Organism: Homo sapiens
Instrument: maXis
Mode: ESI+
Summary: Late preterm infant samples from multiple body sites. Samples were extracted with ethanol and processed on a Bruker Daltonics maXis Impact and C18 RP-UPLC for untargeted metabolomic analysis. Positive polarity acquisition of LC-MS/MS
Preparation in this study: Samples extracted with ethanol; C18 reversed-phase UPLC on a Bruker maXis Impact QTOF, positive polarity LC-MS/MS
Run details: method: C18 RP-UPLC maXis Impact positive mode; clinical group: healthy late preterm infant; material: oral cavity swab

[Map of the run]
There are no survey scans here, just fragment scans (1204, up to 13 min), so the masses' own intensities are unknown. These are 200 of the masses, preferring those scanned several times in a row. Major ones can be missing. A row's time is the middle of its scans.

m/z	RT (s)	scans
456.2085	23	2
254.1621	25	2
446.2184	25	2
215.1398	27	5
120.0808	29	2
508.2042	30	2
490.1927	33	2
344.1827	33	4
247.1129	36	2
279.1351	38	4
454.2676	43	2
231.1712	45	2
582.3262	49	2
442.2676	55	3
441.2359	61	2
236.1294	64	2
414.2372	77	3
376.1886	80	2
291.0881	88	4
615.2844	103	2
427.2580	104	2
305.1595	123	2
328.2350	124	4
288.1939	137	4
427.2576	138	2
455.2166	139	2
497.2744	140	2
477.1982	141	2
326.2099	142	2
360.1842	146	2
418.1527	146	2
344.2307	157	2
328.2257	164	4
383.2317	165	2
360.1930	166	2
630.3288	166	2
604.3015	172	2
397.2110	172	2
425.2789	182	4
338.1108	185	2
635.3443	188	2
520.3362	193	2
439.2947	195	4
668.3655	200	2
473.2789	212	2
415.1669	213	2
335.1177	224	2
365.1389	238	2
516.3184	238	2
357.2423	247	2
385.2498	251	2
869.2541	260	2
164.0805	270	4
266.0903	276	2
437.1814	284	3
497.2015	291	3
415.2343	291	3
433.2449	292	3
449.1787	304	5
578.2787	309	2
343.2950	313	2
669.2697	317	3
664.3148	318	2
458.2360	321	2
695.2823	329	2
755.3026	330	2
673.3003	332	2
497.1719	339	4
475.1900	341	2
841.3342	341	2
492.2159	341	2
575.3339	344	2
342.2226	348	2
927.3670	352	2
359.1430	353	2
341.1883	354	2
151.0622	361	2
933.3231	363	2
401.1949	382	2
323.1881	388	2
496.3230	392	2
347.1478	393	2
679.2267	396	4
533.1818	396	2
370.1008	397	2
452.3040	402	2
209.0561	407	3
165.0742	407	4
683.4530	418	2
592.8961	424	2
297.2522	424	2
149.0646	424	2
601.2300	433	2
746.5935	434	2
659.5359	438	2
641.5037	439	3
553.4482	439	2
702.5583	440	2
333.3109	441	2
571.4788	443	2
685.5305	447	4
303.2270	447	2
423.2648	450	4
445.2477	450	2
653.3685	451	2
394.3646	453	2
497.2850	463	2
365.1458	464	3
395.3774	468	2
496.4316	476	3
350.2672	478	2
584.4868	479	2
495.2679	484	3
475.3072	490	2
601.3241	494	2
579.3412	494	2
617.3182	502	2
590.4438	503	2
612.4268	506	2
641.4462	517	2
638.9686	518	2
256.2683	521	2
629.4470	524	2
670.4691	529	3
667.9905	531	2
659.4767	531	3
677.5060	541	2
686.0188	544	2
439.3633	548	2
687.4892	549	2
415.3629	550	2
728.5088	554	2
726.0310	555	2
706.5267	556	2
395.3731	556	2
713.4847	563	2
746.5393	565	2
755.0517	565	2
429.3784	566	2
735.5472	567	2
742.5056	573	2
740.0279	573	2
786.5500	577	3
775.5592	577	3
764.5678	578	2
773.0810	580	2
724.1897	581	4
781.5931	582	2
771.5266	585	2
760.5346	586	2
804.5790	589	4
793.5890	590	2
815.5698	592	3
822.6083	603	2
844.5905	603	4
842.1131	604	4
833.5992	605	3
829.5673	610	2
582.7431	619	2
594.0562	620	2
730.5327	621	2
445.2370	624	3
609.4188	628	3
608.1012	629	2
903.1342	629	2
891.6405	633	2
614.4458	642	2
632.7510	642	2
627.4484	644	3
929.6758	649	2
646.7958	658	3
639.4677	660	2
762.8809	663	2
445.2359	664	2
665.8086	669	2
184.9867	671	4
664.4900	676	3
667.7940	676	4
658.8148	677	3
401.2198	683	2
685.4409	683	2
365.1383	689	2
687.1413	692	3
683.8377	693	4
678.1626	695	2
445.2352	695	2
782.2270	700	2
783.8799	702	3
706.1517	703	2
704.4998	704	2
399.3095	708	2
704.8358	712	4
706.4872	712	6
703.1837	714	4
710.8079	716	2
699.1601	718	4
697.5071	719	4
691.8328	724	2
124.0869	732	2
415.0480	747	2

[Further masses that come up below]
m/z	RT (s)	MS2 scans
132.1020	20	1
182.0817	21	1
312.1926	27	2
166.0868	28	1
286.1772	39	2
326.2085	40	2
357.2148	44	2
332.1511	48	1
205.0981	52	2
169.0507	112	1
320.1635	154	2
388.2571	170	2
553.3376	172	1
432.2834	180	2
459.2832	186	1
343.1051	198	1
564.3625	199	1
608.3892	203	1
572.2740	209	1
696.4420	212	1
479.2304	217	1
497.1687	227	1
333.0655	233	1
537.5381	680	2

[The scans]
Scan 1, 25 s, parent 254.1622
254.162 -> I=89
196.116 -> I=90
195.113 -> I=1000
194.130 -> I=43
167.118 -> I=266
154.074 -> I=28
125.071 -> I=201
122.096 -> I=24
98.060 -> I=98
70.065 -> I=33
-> Tentatively Verpacamide A, NC(N)=NCCCC1NC(=O)C2CCCN2C1=O or a related isomer (C11H19N5O2, [M+H]+).
Peak formulas, by exact mass:
254.162 C11H20N5O2+ (precursor)
195.113 C10H15N2O2+ (CH5N3 lost)
194.130 C10H16N3O+ (CH4N2O lost)
167.118 C9H15N2O+ (C2H5N3O lost)
125.071 C6H9N2O+
98.060 C5H8NO+

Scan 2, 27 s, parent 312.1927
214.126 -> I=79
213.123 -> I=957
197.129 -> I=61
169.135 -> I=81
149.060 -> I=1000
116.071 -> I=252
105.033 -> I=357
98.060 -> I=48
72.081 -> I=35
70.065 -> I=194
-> Likely Val-pro-pro, CC(C)C(N)C(=O)N1CCCC1C(=O)N1CCCC1C(=O)O or a close isomer (C15H25N3O4, [M+H]+).
Peak formulas, by exact mass:
213.123 C10H17N2O3+ (C5H9NO lost)
197.129 C10H17N2O2+
169.135 C9H17N2O+
149.060 C9H9O2+
116.071 C5H10NO2+
105.033 C7H5O+
98.060 C5H8NO+
70.065 C4H8N+

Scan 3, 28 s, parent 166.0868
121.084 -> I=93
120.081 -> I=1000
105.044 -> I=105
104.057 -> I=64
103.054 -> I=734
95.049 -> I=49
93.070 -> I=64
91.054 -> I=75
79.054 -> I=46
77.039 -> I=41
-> Level 2: Phenylalanine | C9H11NO2 | [M+H]+ | c1(CC(N)C(=O)O)ccccc1 Stereochemistry is not determined. Compound class: Carboxylic acids and derivatives.
Peak formulas, by exact mass:
120.081 C8H10N+ phenylalanine immonium
103.054 C8H7+ (CH5NO2 lost)
95.049 C6H7O+ (C3H5NO lost)
93.070 C7H9+ (*Cc1ccccc1)
91.054 C7H7+ benzyl/tropylium
79.054 C6H7+ (*c1ccccc1)

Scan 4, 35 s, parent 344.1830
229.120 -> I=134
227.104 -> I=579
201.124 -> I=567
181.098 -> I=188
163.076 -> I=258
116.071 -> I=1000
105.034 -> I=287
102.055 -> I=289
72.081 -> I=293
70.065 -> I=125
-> Tentatively Glu-Val-Pro, CC(C)C(NC(=O)C(N)CCC(=O)O)C(=O)N1CCCC1C(=O)O or a related isomer (C15H25N3O6, [M+H]+). Likely class: Carboxylic acids and derivatives.
Peak formulas, by exact mass:
229.120 C10H17N2O4+
227.104 C10H15N2O4+
201.124 C9H17N2O3+
181.098 C9H13N2O2+
163.076 C10H11O2+
116.071 C5H10NO2+
105.034 C7H5O+
102.055 C4H8NO2+
72.081 C4H10N+
70.065 C4H8N+

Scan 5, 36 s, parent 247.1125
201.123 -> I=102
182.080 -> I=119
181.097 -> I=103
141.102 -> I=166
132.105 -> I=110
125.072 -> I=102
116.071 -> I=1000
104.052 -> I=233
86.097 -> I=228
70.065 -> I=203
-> Likely Methionylproline, CSCCC(N)C(=O)N1CCCC1C(=O)O or a close isomer (C10H18N2O3S, [M+H]+). Likely class: Carboxylic acids and derivatives.
Peak formulas, by exact mass:
201.123 C9H17N2O3+ (CH2S lost)
182.080 C9H12NO3+
181.097 C9H13N2O2+
141.102 C7H13N2O+
125.072 C6H9N2O+
116.071 C5H10NO2+
104.052 C4H10NS+
86.097 C5H12N+
70.065 C4H8N+

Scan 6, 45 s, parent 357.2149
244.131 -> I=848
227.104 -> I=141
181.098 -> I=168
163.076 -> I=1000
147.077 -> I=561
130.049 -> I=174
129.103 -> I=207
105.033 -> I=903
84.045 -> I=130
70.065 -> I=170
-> Tentatively Ile-Pro-Gln, CCC(C)C(N)C(=O)N1CCCC1C(=O)NC(CCC(N)=O)C(=O)O or a related isomer (C16H28N4O5, [M+H]+). This scan alone may not settle the call.
Peak formulas, by exact mass:
227.104 C10H15N2O4+
181.098 C9H13N2O2+
163.076 C10H11O2+
147.077 C5H11N2O3+
130.049 C5H8NO3+
129.103 C6H13N2O+
105.033 C7H5O+
84.045 C4H6NO+
70.065 C4H8N+
Chance of each structure for C16H28N4O5 [M+H]+:
0.35 Ile-Pro-Gln, CCC(C)C(N)C(=O)N1CCCC1C(=O)NC(CCC(N)=O)C(=O)O
0.18 Leu-Pro-Gln, CC(C)CC(N)C(=O)N1CCCC1C(=O)NC(CCC(N)=O)C(=O)O
0.47 other

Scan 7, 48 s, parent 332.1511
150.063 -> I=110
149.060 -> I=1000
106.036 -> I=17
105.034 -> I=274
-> [M+NH4]+ of C18H18O5: Diethylene glycol dibenzoate, O=C(OCCOCCOC(=O)c1ccccc1)c1ccccc1. Likely class: Benzene and substituted derivatives.
Peak formulas, by exact mass:
149.060 C9H9O2+ (*CCOC(=O)c1ccccc1)
105.034 C7H5O+ benzoyl
Chance of each structure for C18H18O5 [M+NH4]+:
0.97 Diethylene glycol dibenzoate, O=C(OCCOCCOC(=O)c1ccccc1)c1ccccc1
0.03 other

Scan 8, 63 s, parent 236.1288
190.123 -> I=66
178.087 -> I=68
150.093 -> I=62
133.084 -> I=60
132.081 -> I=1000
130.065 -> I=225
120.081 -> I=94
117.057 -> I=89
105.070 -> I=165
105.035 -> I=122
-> [M+H]+ of C13H17NO3; best candidate, uncertain: 2-(3-oxobutylamino)-3-phenylpropanoic acid, CC(=O)CCNC(Cc1ccccc1)C(=O)O.
Peak formulas, by exact mass:
190.123 C12H16NO+ (CH2O2 lost)
178.087 C10H12NO2+ (C3H6O lost)
150.093 C9H12NO+ (C4H6O2 lost)
132.081 C9H10N+
130.065 C9H8N+
120.081 C8H10N+
105.070 C8H9+
105.035 C7H5O+
Chance of each structure for C13H17NO3 [M+H]+:
0.52 2-(3-oxobutylamino)-3-phenylpropanoic acid, CC(=O)CCNC(Cc1ccccc1)C(=O)O
0.48 other

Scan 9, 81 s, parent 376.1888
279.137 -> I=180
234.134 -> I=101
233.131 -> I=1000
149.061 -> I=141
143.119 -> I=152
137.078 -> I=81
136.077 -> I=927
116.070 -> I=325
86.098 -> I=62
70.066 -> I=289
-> Tentatively Pro-Tyr-Pro, O=C(NC(Cc1ccc(O)cc1)C(=O)N1CCCC1C(=O)O)C1CCCN1 or a related isomer (C19H25N3O5, [M+H]+).
Peak formulas, by exact mass:
233.131 C13H17N2O2+
149.061 C9H9O2+
143.119 C7H15N2O+
136.077 C8H10NO+
116.070 C5H10NO2+
86.098 C5H12N+
70.066 C4H8N+

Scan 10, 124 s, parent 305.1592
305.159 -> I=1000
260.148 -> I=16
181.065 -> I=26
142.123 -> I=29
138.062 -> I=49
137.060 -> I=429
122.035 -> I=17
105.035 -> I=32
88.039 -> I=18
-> Likely Hexaethylene glycol, OCCOCCOCCOCCOCCOCCO (C12H26O7, [M+Na]+). Another ion of the same compound would help confirm this.
Peak formulas, by exact mass:
305.159 C12H26NaO7+ (precursor)
137.060 C8H9O2+

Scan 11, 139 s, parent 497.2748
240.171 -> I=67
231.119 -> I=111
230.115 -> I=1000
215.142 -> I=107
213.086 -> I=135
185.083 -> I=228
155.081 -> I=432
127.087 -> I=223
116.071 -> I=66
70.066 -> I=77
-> Tentatively CCC(C)C(NC(=O)C1CCCN1C(=O)CN)C(=O)N1CCCC1C(=O)NC(CC(N)=O)C(=O)O or a related isomer (C22H36N6O7, [M+H]+). Likely class: Polypeptides.
Peak formulas, by exact mass:
240.171 C12H22N3O2+
230.115 C9H16N3O4+
155.081 C7H11N2O2+
127.087 C6H11N2O+
116.071 C5H10NO2+
70.066 C4H8N+

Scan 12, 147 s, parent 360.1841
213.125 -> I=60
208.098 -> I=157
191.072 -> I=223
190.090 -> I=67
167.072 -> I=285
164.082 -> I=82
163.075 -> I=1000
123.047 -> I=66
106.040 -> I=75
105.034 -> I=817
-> Tentatively Di(propylene glycol) dibenzoate, CC(COCC(C)OC(=O)c1ccccc1)OC(=O)c1ccccc1 or a related isomer (C20H22O5, [M+NH4]+).
Peak formulas, by exact mass:
208.098 C11H14NO3+
191.072 C11H11O3+
167.072 C9H11O3+
163.075 C10H11O2+
105.034 C7H5O+
Chance of each structure for C20H22O5 [M+NH4]+:
0.48 Di(propylene glycol) dibenzoate, CC(COCC(C)OC(=O)c1ccccc1)OC(=O)c1ccccc1
0.03 2-(2-benzoyloxypropoxy)propyl benzoate, CC(COC(=O)c1ccccc1)OCC(C)OC(=O)c1ccccc1
0.49 other

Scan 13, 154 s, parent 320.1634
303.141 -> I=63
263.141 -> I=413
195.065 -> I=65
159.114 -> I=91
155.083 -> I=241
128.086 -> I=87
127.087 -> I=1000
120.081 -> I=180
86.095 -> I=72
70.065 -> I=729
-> Likely Gly-Pro-Phe, NCC(=O)N1CCCC1C(=O)NC(Cc1ccccc1)C(=O)O or a close isomer (C16H21N3O4, [M+H]+). Likely class: Polypeptides.
Peak formulas, by exact mass:
263.141 C14H19N2O3+ (C2H3NO lost)
195.065 C10H11O4+
159.114 C7H15N2O2+
155.083 C7H11N2O2+
127.087 C6H11N2O+
120.081 C8H10N+
70.065 C4H8N+

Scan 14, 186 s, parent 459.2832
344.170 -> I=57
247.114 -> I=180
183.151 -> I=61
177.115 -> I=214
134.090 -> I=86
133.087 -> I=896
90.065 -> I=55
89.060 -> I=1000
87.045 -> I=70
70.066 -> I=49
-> Likely decaethylene glycol, OCCOCCOCCOCCOCCOCCOCCOCCOCCOCCO (C20H42O11, [M+H]+).
Peak formulas, by exact mass:
133.087 C6H13O3+ (*CCOCCOCCO)
89.060 C4H9O2+ (*CCOCCO)
87.045 C4H7O2+
Chance of each structure for C20H42O11 [M+H]+:
0.87 decaethylene glycol, OCCOCCOCCOCCOCCOCCOCCOCCOCCOCCO
0.13 other

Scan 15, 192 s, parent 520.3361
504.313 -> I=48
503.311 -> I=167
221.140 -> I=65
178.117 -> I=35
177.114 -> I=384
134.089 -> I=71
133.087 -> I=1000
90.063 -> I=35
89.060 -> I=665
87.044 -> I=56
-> undecaethylene glycol, C22H46O12, [M+NH4]+, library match (level 2). SMILES OCCOCCOCCOCCOCCOCCOCCOCCOCCOCCOCCO.
Peak formulas, by exact mass:
503.311 C22H47O12+ (NH3 lost)
221.140 C10H21O5+ (*CCOCCOCCOCCOCCO)
177.114 C8H17O4+ (*CCOCCOCCOCCO)
133.087 C6H13O3+ (*CCOCCOCCO)
89.060 C4H9O2+ (*CCOCCO)
87.044 C4H7O2+

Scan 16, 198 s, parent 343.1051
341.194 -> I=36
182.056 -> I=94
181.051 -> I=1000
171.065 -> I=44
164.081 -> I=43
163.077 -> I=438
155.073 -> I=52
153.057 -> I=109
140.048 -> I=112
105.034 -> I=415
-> Tentatively COc1cc(C(=O)OCC2OC(O)C(O)C(O)C2O)cc(OC)c1O or a related isomer (C15H20O10, [M+H-H2O]+).
Peak formulas, by exact mass:
181.051 C9H9O4+
171.065 C8H11O4+
163.077 C10H11O2+
105.034 C7H5O+
Chance of each structure for C15H20O10 [M+H-H2O]+:
0.30 COc1cc(C(=O)OCC2OC(O)C(O)C(O)C2O)cc(OC)c1O
0.08 Benzoic acid + 1O, 2MeO, O-Hex, COc1cc(C(=O)OC2OC(CO)C(O)C(O)C2O)cc(OC)c1O
0.05 COc1cc(C(=O)OC2C(O)OC(CO)C(O)C2O)cc(OC)c1O
0.04 COc1cc(C(=O)OC2C(O)C(O)OC(CO)C2O)cc(OC)c1O (in silico)
0.53 other

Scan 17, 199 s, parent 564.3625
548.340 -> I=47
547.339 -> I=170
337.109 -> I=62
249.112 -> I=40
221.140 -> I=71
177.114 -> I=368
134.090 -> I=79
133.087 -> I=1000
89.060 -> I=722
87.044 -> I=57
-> Level 3: C24H50O13 | [M+NH4]+ | dodecaethylene glycol or isomer | OCCOCCOCCOCCOCCOCCOCCOCCOCCOCCOCCOCCO. Class: Organic oxygen compounds / Organooxygen compounds.
Peak formulas, by exact mass:
547.339 C24H51O13+ (NH3 lost)
221.140 C10H21O5+
177.114 C8H17O4+
133.087 C6H13O3+
89.060 C4H9O2+
87.044 C4H7O2+

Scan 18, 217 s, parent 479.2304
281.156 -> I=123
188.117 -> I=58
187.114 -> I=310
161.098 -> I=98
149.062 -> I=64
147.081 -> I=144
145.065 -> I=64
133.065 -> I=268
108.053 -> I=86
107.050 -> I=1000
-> Tentatively OCC1OC(OC(CCc2ccc(O)cc2)CC(O)CCc2ccc(O)cc2)C(O)C(O)C1O or a related isomer (C25H34O9, [M+H]+).
Peak formulas, by exact mass:
281.156 C19H21O2+
187.114 C13H15O+
161.098 C11H13O+
149.062 C9H9O2+
147.081 C10H11O+
145.065 C10H9O+
133.065 C9H9O+
107.050 C7H7O+

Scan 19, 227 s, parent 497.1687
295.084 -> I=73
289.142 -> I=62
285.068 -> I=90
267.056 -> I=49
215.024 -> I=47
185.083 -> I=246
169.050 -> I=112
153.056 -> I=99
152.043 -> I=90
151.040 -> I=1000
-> Tentatively COc1cc(C(=O)OCC2OC(Oc3cc(OC)c(OC)c(OC)c3)C(O)C(O)C2O)ccc1O or a related isomer (C23H28O12, [M+H]+).
Peak formulas, by exact mass:
295.084 C14H15O7+
289.142 C17H21O4+
185.083 C9H13O4+
169.050 C8H9O4+
153.056 C8H9O3+
151.040 C8H7O3+

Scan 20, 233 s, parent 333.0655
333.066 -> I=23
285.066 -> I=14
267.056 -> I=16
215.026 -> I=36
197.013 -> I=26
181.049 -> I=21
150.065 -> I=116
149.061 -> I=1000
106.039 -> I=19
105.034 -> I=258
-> Likely Sulfadimethoxine, COc1cc(NS(=O)(=O)c2ccc(N)cc2)nc(OC)n1 (C12H14N4O4S, [M+Na]+). Likely class: Benzene and substituted derivatives. Another ion of the same compound would help confirm this.
Peak formulas, by exact mass:
333.066 C12H14N4NaO4S+ (precursor)
149.061 C9H9O2+
105.034 C7H5O+

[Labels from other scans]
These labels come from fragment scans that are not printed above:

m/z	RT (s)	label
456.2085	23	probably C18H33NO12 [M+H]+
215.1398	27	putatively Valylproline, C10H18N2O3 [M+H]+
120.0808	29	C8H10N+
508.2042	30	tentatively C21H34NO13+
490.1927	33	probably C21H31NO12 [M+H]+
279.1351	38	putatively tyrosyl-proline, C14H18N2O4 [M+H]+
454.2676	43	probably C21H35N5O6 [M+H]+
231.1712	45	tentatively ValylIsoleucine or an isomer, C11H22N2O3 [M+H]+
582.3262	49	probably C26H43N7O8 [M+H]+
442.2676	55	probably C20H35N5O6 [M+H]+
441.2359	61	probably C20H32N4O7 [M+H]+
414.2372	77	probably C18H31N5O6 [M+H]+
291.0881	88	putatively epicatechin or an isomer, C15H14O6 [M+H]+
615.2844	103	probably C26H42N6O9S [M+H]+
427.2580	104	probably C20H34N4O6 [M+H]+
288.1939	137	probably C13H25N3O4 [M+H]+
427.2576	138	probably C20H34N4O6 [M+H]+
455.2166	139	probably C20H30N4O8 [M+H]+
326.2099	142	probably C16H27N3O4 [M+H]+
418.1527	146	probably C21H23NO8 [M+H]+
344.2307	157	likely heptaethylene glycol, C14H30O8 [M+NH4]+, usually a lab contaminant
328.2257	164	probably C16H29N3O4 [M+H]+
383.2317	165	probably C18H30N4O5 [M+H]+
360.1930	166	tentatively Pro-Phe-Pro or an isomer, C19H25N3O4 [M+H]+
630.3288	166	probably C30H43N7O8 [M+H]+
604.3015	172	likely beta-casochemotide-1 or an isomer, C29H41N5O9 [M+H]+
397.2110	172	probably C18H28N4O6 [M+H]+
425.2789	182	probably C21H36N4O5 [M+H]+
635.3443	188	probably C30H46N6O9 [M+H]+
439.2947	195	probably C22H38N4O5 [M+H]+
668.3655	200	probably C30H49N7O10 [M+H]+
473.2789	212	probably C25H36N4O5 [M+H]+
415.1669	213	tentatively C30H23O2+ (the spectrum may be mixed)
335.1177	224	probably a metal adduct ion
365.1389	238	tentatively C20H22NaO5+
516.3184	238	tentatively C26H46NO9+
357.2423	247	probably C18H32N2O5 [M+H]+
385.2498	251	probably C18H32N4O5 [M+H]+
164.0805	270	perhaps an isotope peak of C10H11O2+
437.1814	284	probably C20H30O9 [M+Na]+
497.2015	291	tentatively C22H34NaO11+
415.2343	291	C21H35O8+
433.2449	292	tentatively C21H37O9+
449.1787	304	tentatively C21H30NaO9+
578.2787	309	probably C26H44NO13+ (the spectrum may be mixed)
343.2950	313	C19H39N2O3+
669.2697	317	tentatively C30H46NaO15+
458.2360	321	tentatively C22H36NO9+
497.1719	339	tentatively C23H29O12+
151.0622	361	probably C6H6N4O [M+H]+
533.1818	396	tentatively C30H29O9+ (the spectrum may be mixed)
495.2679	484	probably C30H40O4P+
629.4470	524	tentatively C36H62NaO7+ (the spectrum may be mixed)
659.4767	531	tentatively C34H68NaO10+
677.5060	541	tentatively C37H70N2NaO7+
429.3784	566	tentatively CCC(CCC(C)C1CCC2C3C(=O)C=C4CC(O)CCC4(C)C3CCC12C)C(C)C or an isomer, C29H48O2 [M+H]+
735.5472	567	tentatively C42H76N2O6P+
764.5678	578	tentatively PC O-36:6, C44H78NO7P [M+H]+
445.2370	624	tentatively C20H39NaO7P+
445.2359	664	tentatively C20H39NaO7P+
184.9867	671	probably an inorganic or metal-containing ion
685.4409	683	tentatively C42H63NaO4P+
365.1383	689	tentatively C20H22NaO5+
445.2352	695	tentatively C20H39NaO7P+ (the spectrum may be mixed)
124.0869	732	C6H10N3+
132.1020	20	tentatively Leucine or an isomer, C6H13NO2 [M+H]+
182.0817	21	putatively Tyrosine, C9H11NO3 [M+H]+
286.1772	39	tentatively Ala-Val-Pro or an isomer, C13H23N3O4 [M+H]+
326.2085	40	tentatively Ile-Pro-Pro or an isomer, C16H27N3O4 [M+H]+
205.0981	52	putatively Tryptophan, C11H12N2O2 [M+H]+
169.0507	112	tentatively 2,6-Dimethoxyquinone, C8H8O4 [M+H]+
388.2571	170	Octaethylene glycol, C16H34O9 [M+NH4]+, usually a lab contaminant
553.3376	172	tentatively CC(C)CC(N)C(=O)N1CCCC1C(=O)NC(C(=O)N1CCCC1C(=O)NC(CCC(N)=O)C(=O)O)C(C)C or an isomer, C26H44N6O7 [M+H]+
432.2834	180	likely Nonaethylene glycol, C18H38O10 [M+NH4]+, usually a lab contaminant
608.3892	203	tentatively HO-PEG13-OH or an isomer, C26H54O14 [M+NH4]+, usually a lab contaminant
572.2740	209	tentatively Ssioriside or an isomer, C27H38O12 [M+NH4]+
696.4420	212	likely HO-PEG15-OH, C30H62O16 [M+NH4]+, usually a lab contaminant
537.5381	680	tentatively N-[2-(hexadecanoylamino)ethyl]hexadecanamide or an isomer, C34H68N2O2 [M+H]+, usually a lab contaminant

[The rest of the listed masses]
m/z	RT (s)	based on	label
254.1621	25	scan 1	tentatively Verpacamide A or an isomer, C11H19N5O2 [M+H]+
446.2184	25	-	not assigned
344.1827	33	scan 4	tentatively Glu-Val-Pro or an isomer, C15H25N3O6 [M+H]+
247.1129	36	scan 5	likely Methionylproline or an isomer, C10H18N2O3S [M+H]+
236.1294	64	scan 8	tentatively 2-(3-oxobutylamino)-3-phenylpropanoic acid, C13H17NO3 [M+H]+
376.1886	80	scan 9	tentatively Pro-Tyr-Pro or an isomer, C19H25N3O5 [M+H]+
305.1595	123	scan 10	likely Hexaethylene glycol, C12H26O7 [M+Na]+, usually a lab contaminant
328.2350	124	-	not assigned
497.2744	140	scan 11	tentatively CCC(C)C(NC(=O)C1CCCN1C(=O)CN)C(=O)N1CCCC1C(=O)NC(CC(N)=O)C(=O)O or an isomer, C22H36N6O7 [M+H]+
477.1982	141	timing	probably [M+Na]+ of the molecule that gives 455.2166 (C20H30N4O8)
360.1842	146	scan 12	tentatively Di(propylene glycol) dibenzoate or an isomer, C20H22O5 [M+NH4]+, usually a lab contaminant
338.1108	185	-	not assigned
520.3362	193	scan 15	putatively undecaethylene glycol, C22H46O12 [M+NH4]+, usually a lab contaminant
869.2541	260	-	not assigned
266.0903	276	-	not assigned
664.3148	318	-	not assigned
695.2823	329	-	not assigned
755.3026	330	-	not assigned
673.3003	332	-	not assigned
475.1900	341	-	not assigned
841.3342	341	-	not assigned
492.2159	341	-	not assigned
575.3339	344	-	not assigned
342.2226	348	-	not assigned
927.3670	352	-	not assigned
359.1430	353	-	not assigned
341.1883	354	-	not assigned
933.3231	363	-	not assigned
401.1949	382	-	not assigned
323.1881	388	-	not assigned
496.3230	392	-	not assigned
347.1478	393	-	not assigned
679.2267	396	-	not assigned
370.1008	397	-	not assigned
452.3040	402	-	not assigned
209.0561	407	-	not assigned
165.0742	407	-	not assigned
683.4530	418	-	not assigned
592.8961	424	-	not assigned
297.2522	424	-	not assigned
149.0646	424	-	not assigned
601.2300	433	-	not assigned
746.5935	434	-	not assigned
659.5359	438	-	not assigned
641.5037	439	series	likely a PEG-type polymer or detergent, in a series with steps of C2H4O
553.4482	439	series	likely a PEG-type polymer or detergent, in a series with steps of C2H4O
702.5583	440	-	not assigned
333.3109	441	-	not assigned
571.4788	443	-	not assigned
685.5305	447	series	likely a PEG-type polymer or detergent, in a series with steps of C2H4O
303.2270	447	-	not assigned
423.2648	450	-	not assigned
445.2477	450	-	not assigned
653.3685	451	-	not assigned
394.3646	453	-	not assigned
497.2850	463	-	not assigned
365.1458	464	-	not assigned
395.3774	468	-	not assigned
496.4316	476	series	likely a PEG-type polymer or detergent, in a series with steps of C2H4O
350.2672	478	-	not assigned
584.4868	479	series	likely a PEG-type polymer or detergent, in a series with steps of C2H4O
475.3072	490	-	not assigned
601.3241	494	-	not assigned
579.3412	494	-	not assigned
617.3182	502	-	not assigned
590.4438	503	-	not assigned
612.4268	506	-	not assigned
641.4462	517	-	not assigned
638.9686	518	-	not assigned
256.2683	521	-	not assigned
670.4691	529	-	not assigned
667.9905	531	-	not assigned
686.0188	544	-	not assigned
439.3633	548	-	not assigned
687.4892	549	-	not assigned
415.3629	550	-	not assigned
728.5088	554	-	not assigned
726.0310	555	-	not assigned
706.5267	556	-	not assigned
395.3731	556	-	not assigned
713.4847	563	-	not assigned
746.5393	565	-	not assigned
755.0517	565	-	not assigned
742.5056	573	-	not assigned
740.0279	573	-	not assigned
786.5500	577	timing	probably [M+Na]+ of the molecule that gives 764.5678 (tentatively PC O-36:6)
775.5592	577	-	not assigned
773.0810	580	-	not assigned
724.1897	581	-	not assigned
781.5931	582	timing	probably [M+NH4]+ of the molecule that gives 764.5678 (tentatively PC O-36:6)
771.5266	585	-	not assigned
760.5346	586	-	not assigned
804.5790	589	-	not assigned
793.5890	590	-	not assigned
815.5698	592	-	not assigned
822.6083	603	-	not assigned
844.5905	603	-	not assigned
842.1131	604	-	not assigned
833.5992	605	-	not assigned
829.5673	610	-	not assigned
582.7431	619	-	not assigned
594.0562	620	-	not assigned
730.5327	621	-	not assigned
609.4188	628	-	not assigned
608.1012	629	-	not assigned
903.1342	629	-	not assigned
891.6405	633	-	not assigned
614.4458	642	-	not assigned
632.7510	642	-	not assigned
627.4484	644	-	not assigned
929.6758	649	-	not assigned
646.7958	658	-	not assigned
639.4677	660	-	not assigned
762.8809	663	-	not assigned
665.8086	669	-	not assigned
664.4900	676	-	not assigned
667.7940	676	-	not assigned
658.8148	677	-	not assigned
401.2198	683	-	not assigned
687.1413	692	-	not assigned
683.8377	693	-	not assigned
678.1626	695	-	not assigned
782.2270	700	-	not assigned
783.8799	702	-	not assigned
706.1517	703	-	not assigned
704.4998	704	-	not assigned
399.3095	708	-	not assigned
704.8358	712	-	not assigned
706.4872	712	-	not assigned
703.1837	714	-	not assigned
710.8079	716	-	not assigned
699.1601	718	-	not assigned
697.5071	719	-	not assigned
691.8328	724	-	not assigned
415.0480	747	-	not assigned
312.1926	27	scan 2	likely Val-pro-pro or an isomer, C15H25N3O4 [M+H]+
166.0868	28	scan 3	putatively Phenylalanine, C9H11NO2 [M+H]+
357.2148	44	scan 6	tentatively Ile-Pro-Gln or an isomer, C16H28N4O5 [M+H]+
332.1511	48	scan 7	Diethylene glycol dibenzoate, C18H18O5 [M+NH4]+, usually a lab contaminant
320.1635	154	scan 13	likely Gly-Pro-Phe or an isomer, C16H21N3O4 [M+H]+
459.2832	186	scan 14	likely decaethylene glycol, C20H42O11 [M+H]+, usually a lab contaminant
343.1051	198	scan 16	tentatively COc1cc(C(=O)OCC2OC(O)C(O)C(O)C2O)cc(OC)c1O or an isomer, C15H20O10 [M+H-H2O]+
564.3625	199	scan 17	tentatively dodecaethylene glycol or an isomer, C24H50O13 [M+NH4]+, usually a lab contaminant
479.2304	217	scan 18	tentatively OCC1OC(OC(CCc2ccc(O)cc2)CC(O)CCc2ccc(O)cc2)C(O)C(O)C1O or an isomer, C25H34O9 [M+H]+
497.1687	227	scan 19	tentatively COc1cc(C(=O)OCC2OC(Oc3cc(OC)c(OC)c(OC)c3)C(O)C(O)C2O)ccc1O or an isomer, C23H28O12 [M+H]+
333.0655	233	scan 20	likely Sulfadimethoxine, C12H14N4O4S [M+Na]+, often an added standard

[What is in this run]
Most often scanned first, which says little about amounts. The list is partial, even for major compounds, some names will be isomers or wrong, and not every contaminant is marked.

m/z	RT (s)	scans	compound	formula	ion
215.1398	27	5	putatively Valylproline	C10H18N2O3	[M+H]+
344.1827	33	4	tentatively Glu-Val-Pro or an isomer	C15H25N3O6	[M+H]+
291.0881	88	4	putatively epicatechin or an isomer	C15H14O6	[M+H]+
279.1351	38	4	putatively tyrosyl-proline	C14H18N2O4	[M+H]+
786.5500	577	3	tentatively PC O-36:6	C44H78NO7P	probably [M+Na]+
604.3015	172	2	likely beta-casochemotide-1 or an isomer	C29H41N5O9	[M+H]+
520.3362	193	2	putatively undecaethylene glycol, usually a lab contaminant	C22H46O12	[M+NH4]+
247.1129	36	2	likely Methionylproline or an isomer	C10H18N2O3S	[M+H]+
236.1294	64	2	tentatively 2-(3-oxobutylamino)-3-phenylpropanoic acid	C13H17NO3	[M+H]+
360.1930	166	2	tentatively Pro-Phe-Pro or an isomer	C19H25N3O4	[M+H]+
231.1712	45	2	tentatively ValylIsoleucine or an isomer	C11H22N2O3	[M+H]+
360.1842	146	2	tentatively Di(propylene glycol) dibenzoate or an isomer, usually a lab contaminant	C20H22O5	[M+NH4]+
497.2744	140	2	tentatively CCC(C)C(NC(=O)C1CCCN1C(=O)CN)C(=O)N1CCCC1C(=O)NC(CC(N)=O)C(=O)O or an isomer	C22H36N6O7	[M+H]+
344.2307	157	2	likely heptaethylene glycol, usually a lab contaminant	C14H30O8	[M+NH4]+
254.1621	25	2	tentatively Verpacamide A or an isomer	C11H19N5O2	[M+H]+
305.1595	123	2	likely Hexaethylene glycol, usually a lab contaminant	C12H26O7	[M+Na]+
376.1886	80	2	tentatively Pro-Tyr-Pro or an isomer	C19H25N3O5	[M+H]+
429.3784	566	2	tentatively CCC(CCC(C)C1CCC2C3C(=O)C=C4CC(O)CCC4(C)C3CCC12C)C(C)C or an isomer	C29H48O2	[M+H]+
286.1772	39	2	tentatively Ala-Val-Pro or an isomer	C13H23N3O4	[M+H]+
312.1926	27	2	likely Val-pro-pro or an isomer	C15H25N3O4	[M+H]+
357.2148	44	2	tentatively Ile-Pro-Gln or an isomer	C16H28N4O5	[M+H]+
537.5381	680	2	tentatively N-[2-(hexadecanoylamino)ethyl]hexadecanamide or an isomer, usually a lab contaminant	C34H68N2O2	[M+H]+
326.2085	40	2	tentatively Ile-Pro-Pro or an isomer	C16H27N3O4	[M+H]+
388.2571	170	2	Octaethylene glycol, usually a lab contaminant	C16H34O9	[M+NH4]+
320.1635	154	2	likely Gly-Pro-Phe or an isomer	C16H21N3O4	[M+H]+
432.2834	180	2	likely Nonaethylene glycol, usually a lab contaminant	C18H38O10	[M+NH4]+
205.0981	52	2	putatively Tryptophan	C11H12N2O2	[M+H]+
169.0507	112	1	tentatively 2,6-Dimethoxyquinone	C8H8O4	[M+H]+
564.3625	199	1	tentatively dodecaethylene glycol or an isomer, usually a lab contaminant	C24H50O13	[M+NH4]+
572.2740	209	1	tentatively Ssioriside or an isomer	C27H38O12	[M+NH4]+
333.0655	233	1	likely Sulfadimethoxine, often an added standard	C12H14N4O4S	[M+Na]+
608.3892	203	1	tentatively HO-PEG13-OH or an isomer, usually a lab contaminant	C26H54O14	[M+NH4]+
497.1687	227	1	tentatively COc1cc(C(=O)OCC2OC(Oc3cc(OC)c(OC)c(OC)c3)C(O)C(O)C2O)ccc1O or an isomer	C23H28O12	[M+H]+
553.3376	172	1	tentatively CC(C)CC(N)C(=O)N1CCCC1C(=O)NC(C(=O)N1CCCC1C(=O)NC(CCC(N)=O)C(=O)O)C(C)C or an isomer	C26H44N6O7	[M+H]+
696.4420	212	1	likely HO-PEG15-OH, usually a lab contaminant	C30H62O16	[M+NH4]+
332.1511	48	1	Diethylene glycol dibenzoate, usually a lab contaminant	C18H18O5	[M+NH4]+
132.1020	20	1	tentatively Leucine or an isomer	C6H13NO2	[M+H]+
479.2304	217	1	tentatively OCC1OC(OC(CCc2ccc(O)cc2)CC(O)CCc2ccc(O)cc2)C(O)C(O)C1O or an isomer	C25H34O9	[M+H]+
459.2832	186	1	likely decaethylene glycol, usually a lab contaminant	C20H42O11	[M+H]+
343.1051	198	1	tentatively COc1cc(C(=O)OCC2OC(O)C(O)C(O)C2O)cc(OC)c1O or an isomer	C15H20O10	[M+H-H2O]+
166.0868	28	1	putatively Phenylalanine	C9H11NO2	[M+H]+
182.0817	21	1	putatively Tyrosine	C9H11NO3	[M+H]+